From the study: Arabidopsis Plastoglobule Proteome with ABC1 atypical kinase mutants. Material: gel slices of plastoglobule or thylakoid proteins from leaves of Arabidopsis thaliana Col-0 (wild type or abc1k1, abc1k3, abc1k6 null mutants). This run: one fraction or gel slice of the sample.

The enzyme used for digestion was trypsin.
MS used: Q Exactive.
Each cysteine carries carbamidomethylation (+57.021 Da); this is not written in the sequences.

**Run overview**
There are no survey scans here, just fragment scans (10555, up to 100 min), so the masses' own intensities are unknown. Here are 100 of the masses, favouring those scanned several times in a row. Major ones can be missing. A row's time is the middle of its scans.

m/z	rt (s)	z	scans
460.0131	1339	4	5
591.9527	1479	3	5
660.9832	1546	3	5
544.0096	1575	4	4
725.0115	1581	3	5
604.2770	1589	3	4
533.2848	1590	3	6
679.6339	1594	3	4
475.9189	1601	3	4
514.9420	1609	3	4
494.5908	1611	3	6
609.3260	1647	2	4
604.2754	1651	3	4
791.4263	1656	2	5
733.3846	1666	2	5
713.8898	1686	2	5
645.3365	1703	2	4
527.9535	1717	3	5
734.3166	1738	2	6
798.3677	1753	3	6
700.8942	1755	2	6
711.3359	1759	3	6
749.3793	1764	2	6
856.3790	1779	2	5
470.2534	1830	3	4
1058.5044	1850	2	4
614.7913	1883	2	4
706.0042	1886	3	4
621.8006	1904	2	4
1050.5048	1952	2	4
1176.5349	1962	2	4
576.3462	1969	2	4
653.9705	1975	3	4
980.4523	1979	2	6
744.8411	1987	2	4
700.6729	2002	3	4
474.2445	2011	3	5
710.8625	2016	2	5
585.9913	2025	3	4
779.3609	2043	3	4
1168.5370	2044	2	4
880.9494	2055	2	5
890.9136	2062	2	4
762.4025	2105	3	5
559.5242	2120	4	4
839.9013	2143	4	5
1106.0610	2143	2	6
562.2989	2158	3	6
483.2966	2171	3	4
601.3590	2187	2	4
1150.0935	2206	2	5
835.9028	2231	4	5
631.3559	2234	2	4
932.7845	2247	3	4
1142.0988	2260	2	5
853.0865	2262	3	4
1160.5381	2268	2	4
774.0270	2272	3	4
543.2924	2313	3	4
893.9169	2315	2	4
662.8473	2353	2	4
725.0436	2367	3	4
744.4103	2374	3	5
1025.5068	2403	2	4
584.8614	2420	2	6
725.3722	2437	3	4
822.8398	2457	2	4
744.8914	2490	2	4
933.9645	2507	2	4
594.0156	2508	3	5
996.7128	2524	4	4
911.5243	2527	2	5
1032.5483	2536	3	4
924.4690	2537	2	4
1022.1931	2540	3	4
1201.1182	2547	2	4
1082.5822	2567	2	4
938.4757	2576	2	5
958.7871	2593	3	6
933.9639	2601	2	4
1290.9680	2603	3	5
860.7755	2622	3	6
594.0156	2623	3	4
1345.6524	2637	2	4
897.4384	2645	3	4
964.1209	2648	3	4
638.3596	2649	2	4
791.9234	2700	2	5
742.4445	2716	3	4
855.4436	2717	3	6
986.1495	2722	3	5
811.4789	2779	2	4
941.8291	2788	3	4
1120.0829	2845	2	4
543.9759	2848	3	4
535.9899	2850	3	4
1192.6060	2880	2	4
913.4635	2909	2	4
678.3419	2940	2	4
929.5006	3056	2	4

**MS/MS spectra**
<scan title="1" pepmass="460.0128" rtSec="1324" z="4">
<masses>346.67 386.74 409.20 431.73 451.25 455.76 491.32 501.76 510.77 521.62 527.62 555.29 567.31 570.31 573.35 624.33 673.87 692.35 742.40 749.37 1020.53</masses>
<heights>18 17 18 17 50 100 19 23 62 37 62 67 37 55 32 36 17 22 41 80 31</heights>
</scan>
Matches:
1. KKPHVNIGTIGHVDHGK (99%)
Protein: Elongation factor Tu, chloroplastic (TUFA, P17745)
Assignments:
precursor-NH3++++ 455.76
y7 749.37
y5 555.29
y15+++ 527.62
y10++ 510.77
y16+++ 570.31
y14++ 742.40
y11++ 567.31
y12++ 624.33
b11++ 573.35
y10 1020.53
y10-H2O++ 501.76
y6 692.35
b4 491.32
y6++ 346.67
y8++ 431.73
y13++ 673.87

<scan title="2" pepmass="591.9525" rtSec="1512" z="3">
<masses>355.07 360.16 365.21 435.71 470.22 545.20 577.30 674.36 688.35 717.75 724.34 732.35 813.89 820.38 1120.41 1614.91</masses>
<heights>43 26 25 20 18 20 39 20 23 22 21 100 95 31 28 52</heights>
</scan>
Matches:
1. FYKEEEKNEPDFAK (90%)
Protein: Phosphoglycerate kinase 2, chloroplastic (At1g56190, P50318)
Assignments:
y12++ 732.35
y13++ 813.89
y5 577.30
y7 820.38
y3 365.21

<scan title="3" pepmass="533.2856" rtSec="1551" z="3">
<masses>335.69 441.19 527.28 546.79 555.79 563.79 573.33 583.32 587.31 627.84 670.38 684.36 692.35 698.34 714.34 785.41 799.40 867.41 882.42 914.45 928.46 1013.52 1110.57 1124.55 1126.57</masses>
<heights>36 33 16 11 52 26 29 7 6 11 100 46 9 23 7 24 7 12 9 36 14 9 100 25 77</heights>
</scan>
Matches:
1. TIEKP(ox)VEDPSELPK (70%)
2. something else (30%)
Protein: Glutamine synthetase, chloroplastic/mitochondrial (GLN2, Q43127), if the peptide is right
Assignments:
y6 670.38
y10 1126.57
y8 914.45
y6++ 335.69
y5 573.33
y10++ 563.79
y7 785.41
precursor-H2O+++ 527.28
b8 928.46
y11++ 627.84
y9 1013.52
y12++ 692.35

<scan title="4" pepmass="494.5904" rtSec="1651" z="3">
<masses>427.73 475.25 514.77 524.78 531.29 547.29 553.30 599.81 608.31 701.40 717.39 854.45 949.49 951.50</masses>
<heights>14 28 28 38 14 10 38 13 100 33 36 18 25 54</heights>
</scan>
Matches:
1. TFQGPPH(ox)GIQVER (60%)
2. something else (40%)
Protein: Ribulose bisphosphate carboxylase large chain (rbcL, O03042), if the peptide is right
Assignments:
y11-H2O++ 608.31
y8 951.50
y9++ 524.78
y10++ 553.30
y6 701.40
y7 854.45
y4 531.29
y7++ 427.73

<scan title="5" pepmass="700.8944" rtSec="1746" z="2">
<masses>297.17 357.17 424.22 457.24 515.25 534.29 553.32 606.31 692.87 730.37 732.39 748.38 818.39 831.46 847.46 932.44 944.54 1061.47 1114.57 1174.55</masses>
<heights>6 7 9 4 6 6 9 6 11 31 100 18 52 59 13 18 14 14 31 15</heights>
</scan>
Matches:
1. QQLSLVLQRCR (90%)
Protein: F-box domain-containing protein (AXX17_At3g18460, A0A178V6X0)
Assignments:
y5 732.39
y6 831.46
y7 944.54
b4 457.24

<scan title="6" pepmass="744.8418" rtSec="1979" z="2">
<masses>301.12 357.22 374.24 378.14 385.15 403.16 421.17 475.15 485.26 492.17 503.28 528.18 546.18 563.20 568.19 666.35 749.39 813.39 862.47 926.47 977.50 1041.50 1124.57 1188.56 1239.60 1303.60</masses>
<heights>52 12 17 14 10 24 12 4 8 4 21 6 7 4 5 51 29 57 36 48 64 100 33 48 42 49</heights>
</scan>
Matches:
1. ANDFDLM(ox)YEQVK (99%)
Protein: Phosphoribulokinase, chloroplastic (At1g32060, P25697)
Assignments:
y8 1041.50
y8-CH4SO 977.50
y6 813.39
b3 301.12
y5 666.35
y10 1303.60
y7 926.47
y9 1188.56
y10-CH4SO 1239.60
y7-CH4SO 862.47
y9-CH4SO 1124.57
y6-CH4SO 749.39
int YEQ-H2O 403.16
y4 503.28
int YEQ 421.17
b5-NH3 546.18

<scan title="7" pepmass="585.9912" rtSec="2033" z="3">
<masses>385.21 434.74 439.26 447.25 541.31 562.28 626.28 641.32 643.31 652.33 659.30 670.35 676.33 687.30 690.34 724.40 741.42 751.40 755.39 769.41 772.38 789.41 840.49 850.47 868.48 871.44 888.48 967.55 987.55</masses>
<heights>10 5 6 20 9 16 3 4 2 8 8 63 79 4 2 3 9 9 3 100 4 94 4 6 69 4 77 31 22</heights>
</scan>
Matches:
1. KDSPLEVVVLNDSGGVK (90%)
Protein: Glyceraldehyde-3-phosphate dehydrogenase GAPB, chloroplastic (GAPB, P25857)
Assignments:
b7 769.41
y8 789.41
y7 676.33
y9 888.48
b8 868.48
b6 670.35
b9 967.55
y10 987.55
y5 447.25
y6 562.28
b7++ 385.21
a7 741.42
b7-H2O 751.40
y7-NH3 659.30
b6-H2O 652.33
b8-H2O 850.47
b8++ 434.74
y8-NH3 772.38
a8 840.49
y9-NH3 871.44

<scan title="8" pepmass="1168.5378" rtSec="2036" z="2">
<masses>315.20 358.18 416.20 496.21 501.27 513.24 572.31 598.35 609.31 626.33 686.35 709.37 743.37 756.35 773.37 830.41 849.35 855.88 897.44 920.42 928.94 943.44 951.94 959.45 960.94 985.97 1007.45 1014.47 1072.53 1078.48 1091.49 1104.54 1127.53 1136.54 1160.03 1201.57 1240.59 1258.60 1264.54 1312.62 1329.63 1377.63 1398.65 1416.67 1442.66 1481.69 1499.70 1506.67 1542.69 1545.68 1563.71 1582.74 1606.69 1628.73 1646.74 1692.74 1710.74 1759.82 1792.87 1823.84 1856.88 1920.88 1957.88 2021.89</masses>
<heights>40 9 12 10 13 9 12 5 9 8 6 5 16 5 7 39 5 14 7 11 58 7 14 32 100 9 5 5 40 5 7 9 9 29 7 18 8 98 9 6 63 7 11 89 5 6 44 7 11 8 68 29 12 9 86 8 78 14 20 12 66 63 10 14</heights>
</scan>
Matches:
1. MGINPIM(ox)M(ox)SAGELESGNAGEPAK (99%)
Protein: Ribulose bisphosphate carboxylase/oxygenase activase, chloroplastic (RCA, P10896)
Assignments:
y19++ 960.94
y13 1258.60
y15 1416.67
y17-CH4SO 1646.74
y17 1710.74
y16 1563.71
y19-CH4SO 1856.88
y14 1329.63
y19 1920.88
y19-CH4SO++ 928.94
y16-CH4SO 1499.70
y11 1072.53
y3 315.20
y9 830.41
y10 959.45
precursor-CH4SO++ 1136.54
y12 1201.57
y8 743.37
y19-H2O++ 951.94
y18-CH4SO 1759.82
b20 2021.89
y17++ 855.88
y5 501.27
y18 1823.84
b4 416.20
y6 572.31
y15-H2O 1398.65
b8 920.42
b20-CH4SO 1957.88
b6-NH3 609.31
b12 1264.54
y17-H2O 1692.74
b6 626.33
y16-H2O 1545.68
y13-H2O 1240.59
b7 773.37
precursor-NH3++ 1160.03
b14 1506.67
b13 1377.63
y7 686.35
y14-NH3 1312.62
b14-CH4SO 1442.66
b9 1007.45
b10 1078.48
b7-NH3 756.35
b7-CH4SO 709.37

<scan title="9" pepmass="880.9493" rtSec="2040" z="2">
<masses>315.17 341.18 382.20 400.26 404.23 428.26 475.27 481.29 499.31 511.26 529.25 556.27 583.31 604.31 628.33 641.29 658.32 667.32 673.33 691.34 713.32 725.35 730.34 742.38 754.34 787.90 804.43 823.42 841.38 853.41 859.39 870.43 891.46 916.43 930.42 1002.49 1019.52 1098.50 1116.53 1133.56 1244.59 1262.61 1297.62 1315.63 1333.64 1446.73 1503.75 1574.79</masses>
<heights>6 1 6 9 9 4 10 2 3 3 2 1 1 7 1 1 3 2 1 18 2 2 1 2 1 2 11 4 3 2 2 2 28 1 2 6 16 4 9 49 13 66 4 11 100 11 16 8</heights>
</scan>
Matches:
1. VSAGLAENQSLSEAWAK (99%)
Protein: Photosystem II CP47 reaction center protein (psbB, P56777)
Assignments:
y12 1333.64
y11 1262.61
y10 1133.56
y8 891.46
y6 691.34
y9 1019.52
y14 1503.75
y11-H2O 1244.59
y13 1446.73
y7 804.43
y12-H2O 1315.63
y4 475.27
a5 400.26
y3 404.23
y10-NH3 1116.53
y15 1574.79
y5 604.31
b4 315.17
y9-NH3 1002.49
b5 428.26
y12-H2O++ 658.32
b8 742.38
b6-H2O 481.29
b9 870.43
b9-NH3 853.41
y15++ 787.90
y12++ 667.32
b8-NH3 725.35
y6-H2O 673.33
b7 628.33

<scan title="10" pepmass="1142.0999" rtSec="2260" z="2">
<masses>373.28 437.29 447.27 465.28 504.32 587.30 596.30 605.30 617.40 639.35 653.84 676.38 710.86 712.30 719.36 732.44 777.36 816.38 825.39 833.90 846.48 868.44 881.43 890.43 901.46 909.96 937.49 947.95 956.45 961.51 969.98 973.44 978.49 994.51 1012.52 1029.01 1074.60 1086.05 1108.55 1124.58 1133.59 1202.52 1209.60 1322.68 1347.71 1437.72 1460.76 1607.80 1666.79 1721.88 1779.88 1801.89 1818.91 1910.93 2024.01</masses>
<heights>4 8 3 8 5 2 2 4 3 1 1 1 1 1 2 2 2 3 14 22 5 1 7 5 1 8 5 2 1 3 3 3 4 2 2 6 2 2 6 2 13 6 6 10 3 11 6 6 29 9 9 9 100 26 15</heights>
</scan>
Matches:
1. IITHPNFNGNTLDNDIMLIK (99%)
Protein: Trypsin (P00761, Sus scrofa), a common contaminant
Assignments:
y16 1818.91
b15 1666.79
b17 1910.93
b15++ 833.90
b18 2024.01
b15-NH3++ 825.39
precursor-NH3++ 1133.59
b13 1437.72
b12 1322.68
y16-NH3 1801.89
b16 1779.88
y15 1721.88
y16++ 909.96
b4 465.28
b16-H2O++ 881.43
b11 1209.60
y14 1607.80
y18++ 1029.01
y13 1460.76
b10 1108.55
y4 504.32
b8 937.49
y7 846.48
b16++ 890.43
y3 373.28
y17++ 978.49
b11++ 605.30
y17-NH3++ 969.98
b4-H2O 447.27
y8 961.51
y5 617.40
b11-H2O++ 596.30
b13++ 719.36
b9 994.51
y9 1074.60
y6 732.44
y16-NH3++ 901.46
b6 676.38
b13-NH3++ 710.86

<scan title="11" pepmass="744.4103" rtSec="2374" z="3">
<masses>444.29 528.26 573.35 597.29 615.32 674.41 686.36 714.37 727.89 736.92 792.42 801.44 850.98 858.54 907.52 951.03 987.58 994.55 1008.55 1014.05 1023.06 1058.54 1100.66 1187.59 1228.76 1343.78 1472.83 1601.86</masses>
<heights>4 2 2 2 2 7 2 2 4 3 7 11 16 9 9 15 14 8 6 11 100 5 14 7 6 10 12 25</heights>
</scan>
Matches:
1. SVGSSLVEEDKLELATELLAK (99%)
Protein: Phosphoglycerate kinase 1, chloroplastic (PGK1, Q9LD57)
Assignments:
y19++ 1023.06
y14 1601.86
y15++ 850.98
y17++ 951.03
y10 1100.66
y9 987.58
y13 1472.83
y14++ 801.44
y19-H2O++ 1014.05
y12 1343.78
y8 858.54
y16++ 907.52
y18++ 994.55
y6 674.41
y11 1228.76
y13++ 736.92

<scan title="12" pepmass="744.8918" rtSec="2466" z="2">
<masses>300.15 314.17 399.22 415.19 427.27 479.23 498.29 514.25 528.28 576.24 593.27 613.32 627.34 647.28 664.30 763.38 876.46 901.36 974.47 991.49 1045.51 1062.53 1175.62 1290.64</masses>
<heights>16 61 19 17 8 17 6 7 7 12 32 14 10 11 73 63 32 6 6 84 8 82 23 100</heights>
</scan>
Matches:
1. VVDLADIVANNW(diox)K (85%)
2. something else (15%)
Protein: Glyceraldehyde-3-phosphate dehydrogenase GAPA1, chloroplastic (GAPA1, P25856) (or a close relative)
Assignments:
y11 1290.64
y8 991.49
y9 1062.53
y5 664.30
y6 763.38
b3 314.17
y7 876.46
y4 593.27
y10 1175.62
int VDLA 399.22
y3 479.23
b6 613.32
y4-NH3 576.24
y5-NH3 647.28
y9-NH3 1045.51
b5 498.29
y8-NH3 974.47

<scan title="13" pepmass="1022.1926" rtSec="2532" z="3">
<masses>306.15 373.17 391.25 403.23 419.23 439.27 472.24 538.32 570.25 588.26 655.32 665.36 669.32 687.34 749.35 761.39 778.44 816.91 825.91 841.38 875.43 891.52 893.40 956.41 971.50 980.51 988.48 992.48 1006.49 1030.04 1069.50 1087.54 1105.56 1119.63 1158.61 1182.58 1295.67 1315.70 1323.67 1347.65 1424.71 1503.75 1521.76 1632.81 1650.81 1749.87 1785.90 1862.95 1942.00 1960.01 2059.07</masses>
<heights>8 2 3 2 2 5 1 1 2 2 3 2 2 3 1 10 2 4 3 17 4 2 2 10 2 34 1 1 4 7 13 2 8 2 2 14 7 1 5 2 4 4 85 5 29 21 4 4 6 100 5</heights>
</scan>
Matches:
1. YAAISQDSGLVPIVEPEILLDGEHDIDR (99%)
Protein: Fructose-bisphosphate aldolase 2, chloroplastic (FBA2, Q944G9)
Assignments:
y17 1960.01
y13 1521.76
y17++ 980.51
y14 1650.81
y15 1749.87
y7 841.38
y10 1182.58
y9 1069.50
y13++ 761.39
y8 956.41
b3 306.15
b11 1105.56
y18++ 1030.04
y11 1295.67
y17-H2O 1942.00
y14-H2O 1632.81
y18 2059.07
y24++ 1323.67
y16 1862.95
y15++ 875.43
y13-H2O 1503.75
b10 1006.49
y12 1424.71
y14-H2O++ 816.91
y14++ 825.91
y5 655.32
b9 893.40
b11-H2O 1087.54
int DSGL 373.17
y3 403.23
y17-H2O++ 971.50
b4 419.23
y21++ 1158.61
int PIVEPE 665.36
b10-H2O 988.48
b13 1315.70
b7 749.35

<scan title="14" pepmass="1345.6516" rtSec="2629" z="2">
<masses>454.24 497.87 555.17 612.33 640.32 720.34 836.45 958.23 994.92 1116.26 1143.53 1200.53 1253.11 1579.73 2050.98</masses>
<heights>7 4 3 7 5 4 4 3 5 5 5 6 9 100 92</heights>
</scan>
Matches:
1. WPLGWPLGGFPGPQGPYYCAVGADK (90%)
Protein: Glutamine synthetase cytosolic isozyme 1-5 (GLN1-5, Q8GXW5)
Assignments:
y15 1579.73
y20 2050.98
a5 612.33
b4 454.24
y11 1200.53
y10 1143.53
b5 640.32
y7 720.34

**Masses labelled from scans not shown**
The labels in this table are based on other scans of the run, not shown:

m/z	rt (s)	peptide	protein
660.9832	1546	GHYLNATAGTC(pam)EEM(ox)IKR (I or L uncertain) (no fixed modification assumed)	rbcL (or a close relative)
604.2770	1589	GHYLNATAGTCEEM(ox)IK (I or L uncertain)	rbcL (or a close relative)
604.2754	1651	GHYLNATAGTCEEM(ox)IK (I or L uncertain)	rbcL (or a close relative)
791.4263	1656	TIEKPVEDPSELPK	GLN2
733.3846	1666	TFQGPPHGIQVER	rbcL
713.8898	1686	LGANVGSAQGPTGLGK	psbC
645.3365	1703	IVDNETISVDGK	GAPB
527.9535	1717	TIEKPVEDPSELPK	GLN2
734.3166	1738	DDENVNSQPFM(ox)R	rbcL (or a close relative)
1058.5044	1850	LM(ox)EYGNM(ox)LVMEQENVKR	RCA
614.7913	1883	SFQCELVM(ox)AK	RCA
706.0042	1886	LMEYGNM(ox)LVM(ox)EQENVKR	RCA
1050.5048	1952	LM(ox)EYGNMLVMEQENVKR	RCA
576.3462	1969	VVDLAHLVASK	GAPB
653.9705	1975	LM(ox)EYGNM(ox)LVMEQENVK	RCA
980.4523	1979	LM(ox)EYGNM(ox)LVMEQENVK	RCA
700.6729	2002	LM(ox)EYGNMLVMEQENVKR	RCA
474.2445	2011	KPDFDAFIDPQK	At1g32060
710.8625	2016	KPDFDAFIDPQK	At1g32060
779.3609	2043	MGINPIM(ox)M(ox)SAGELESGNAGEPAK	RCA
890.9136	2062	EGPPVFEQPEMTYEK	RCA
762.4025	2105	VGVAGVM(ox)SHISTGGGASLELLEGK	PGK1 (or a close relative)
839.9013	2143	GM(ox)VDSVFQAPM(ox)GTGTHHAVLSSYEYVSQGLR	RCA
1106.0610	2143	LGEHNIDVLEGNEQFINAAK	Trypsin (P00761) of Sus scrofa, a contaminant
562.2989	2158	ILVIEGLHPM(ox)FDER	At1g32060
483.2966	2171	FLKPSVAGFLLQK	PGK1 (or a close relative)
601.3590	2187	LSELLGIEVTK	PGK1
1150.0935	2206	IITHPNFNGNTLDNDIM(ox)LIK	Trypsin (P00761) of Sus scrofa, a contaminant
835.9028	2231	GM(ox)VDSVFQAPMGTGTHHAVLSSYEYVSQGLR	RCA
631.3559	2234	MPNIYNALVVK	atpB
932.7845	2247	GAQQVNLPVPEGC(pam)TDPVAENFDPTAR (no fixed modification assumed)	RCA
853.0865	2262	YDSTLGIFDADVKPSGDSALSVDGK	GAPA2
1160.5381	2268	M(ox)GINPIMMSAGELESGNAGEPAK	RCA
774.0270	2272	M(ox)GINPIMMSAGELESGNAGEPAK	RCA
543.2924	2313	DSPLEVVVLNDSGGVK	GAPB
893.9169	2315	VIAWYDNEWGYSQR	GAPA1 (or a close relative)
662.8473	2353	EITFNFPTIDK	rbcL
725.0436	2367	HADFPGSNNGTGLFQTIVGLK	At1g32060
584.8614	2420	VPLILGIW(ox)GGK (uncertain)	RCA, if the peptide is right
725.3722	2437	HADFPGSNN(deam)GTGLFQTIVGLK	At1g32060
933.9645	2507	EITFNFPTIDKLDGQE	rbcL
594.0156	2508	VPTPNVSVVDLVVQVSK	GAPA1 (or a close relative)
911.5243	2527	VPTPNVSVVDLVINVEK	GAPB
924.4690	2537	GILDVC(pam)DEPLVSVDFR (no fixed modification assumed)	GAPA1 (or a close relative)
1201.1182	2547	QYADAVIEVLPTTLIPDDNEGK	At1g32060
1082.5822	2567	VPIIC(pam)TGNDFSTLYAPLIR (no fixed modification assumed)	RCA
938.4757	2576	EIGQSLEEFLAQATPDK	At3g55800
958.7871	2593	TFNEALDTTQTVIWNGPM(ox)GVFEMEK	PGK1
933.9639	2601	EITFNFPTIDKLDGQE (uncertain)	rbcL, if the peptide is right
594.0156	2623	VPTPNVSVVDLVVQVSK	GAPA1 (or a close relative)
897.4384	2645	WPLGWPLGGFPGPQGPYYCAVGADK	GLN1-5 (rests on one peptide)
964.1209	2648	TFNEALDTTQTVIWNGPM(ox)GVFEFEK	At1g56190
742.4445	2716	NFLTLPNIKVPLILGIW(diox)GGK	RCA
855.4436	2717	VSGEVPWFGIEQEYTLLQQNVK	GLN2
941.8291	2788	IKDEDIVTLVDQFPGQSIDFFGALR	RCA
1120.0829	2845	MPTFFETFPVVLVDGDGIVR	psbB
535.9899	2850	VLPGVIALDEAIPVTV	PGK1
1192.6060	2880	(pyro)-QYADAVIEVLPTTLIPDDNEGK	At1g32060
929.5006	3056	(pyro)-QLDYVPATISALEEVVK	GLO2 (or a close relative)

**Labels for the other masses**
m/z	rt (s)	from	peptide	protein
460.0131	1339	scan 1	KKPHVNIGTIGHVDHGK	TUFA
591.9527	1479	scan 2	FYKEEEKNEPDFAK	At1g56190
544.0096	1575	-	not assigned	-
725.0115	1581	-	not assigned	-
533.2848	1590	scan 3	TIEKP(ox)VEDPSELPK (uncertain)	GLN2, if the peptide is right
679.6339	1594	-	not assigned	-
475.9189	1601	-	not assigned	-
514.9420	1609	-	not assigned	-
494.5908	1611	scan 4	TFQGPPH(ox)GIQVER (uncertain)	rbcL, if the peptide is right
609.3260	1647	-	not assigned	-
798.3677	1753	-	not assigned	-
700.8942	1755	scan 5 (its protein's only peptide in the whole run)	QQLSLVLQRCR	F-box domain-containing protein (A0A178V6X0) (rests on one peptide)
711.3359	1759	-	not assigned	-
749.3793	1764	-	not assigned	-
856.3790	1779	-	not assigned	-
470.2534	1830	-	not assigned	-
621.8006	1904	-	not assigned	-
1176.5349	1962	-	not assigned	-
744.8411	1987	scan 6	ANDFDLM(ox)YEQVK	At1g32060
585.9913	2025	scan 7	KDSPLEVVVLNDSGGVK	GAPB
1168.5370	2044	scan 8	MGINPIM(ox)M(ox)SAGELESGNAGEPAK	RCA
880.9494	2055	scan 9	VSAGLAENQSLSEAWAK	psbB
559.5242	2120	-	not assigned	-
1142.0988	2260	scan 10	IITHPNFNGNTLDNDIMLIK	Trypsin (P00761) of Sus scrofa, a contaminant
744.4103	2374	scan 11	SVGSSLVEEDKLELATELLAK	PGK1
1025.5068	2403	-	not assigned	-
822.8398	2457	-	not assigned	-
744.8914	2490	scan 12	VVDLADIVANNW(diox)K	GAPA1 (or a close relative)
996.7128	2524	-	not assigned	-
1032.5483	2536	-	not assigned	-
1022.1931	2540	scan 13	YAAISQDSGLVPIVEPEILLDGEHDIDR	FBA2
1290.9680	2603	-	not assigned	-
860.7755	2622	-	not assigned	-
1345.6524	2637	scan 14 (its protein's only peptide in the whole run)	WPLGWPLGGFPGPQGPYYCAVGADK	GLN1-5 (rests on one peptide)
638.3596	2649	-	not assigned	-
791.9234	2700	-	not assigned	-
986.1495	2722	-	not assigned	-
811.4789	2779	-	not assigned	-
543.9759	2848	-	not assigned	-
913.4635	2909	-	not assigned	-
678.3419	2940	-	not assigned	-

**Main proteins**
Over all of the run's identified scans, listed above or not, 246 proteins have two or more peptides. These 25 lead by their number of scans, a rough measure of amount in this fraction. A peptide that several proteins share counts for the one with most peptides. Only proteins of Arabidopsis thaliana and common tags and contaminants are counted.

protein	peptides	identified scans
Ribulose bisphosphate carboxylase/oxygenase activase, chloroplastic (RCA, P10896)	55	433
Trypsin (P00761, Sus scrofa), a common contaminant	21	300
Phosphoglycerate kinase 1, chloroplastic (PGK1, Q9LD57)	43	258
Ribulose bisphosphate carboxylase large chain (rbcL, O03042)	46	185
Glyceraldehyde-3-phosphate dehydrogenase GAPA1, chloroplastic (GAPA1, P25856)	19	142
Phosphoribulokinase, chloroplastic (At1g32060, P25697)	23	117
Glyceraldehyde-3-phosphate dehydrogenase GAPB, chloroplastic (GAPB, P25857)	29	110
Glutamine synthetase, chloroplastic/mitochondrial (GLN2, Q43127)	20	96
Glycolate oxidase 2 (GLO2, Q9LRS0)	32	82
Chloroplast stem-loop binding protein of 41 kDa b, chloroplastic (CSP41B, Q9SA52)	20	72
Fructose-1,6-bisphosphatase 1, chloroplastic (CFBP1, P25851)	22	62
Sedoheptulose-1,7-bisphosphatase, chloroplastic (At3g55800, P46283)	16	62
Elongation factor Tu, chloroplastic (TUFA, P17745)	21	57
Photosystem II CP47 reaction center protein (psbB, P56777)	10	57
ATP synthase subunit beta, chloroplastic (atpB, P19366)	18	37
Photosystem II CP43 reaction center protein (psbC, P56778)	11	37
Serine--glyoxylate aminotransferase (AGT1, Q56YA5)	17	36
Fructose-bisphosphate aldolase 2, chloroplastic (FBA2, Q944G9)	13	36
Peptidyl-prolyl cis-trans isomerase CYP38, chloroplastic (CYP38, Q9SSA5)	15	35
Aminomethyltransferase, mitochondrial (GDCST, O65396)	18	33
Glutamate-1-semialdehyde 2,1-aminomutase 2, chloroplastic (GSA2, Q42522)	14	33
Glycerate dehydrogenase HPR, peroxisomal (HPR, Q9C9W5)	16	31
Chloroplast stem-loop binding protein of 41 kDa a, chloroplastic (CSP41A, Q9LYA9)	15	29
Aspartate aminotransferase, chloroplastic (ASP5, P46248)	14	29
Photosystem II stability/assembly factor HCF136, chloroplastic (HCF136, O82660)	11	26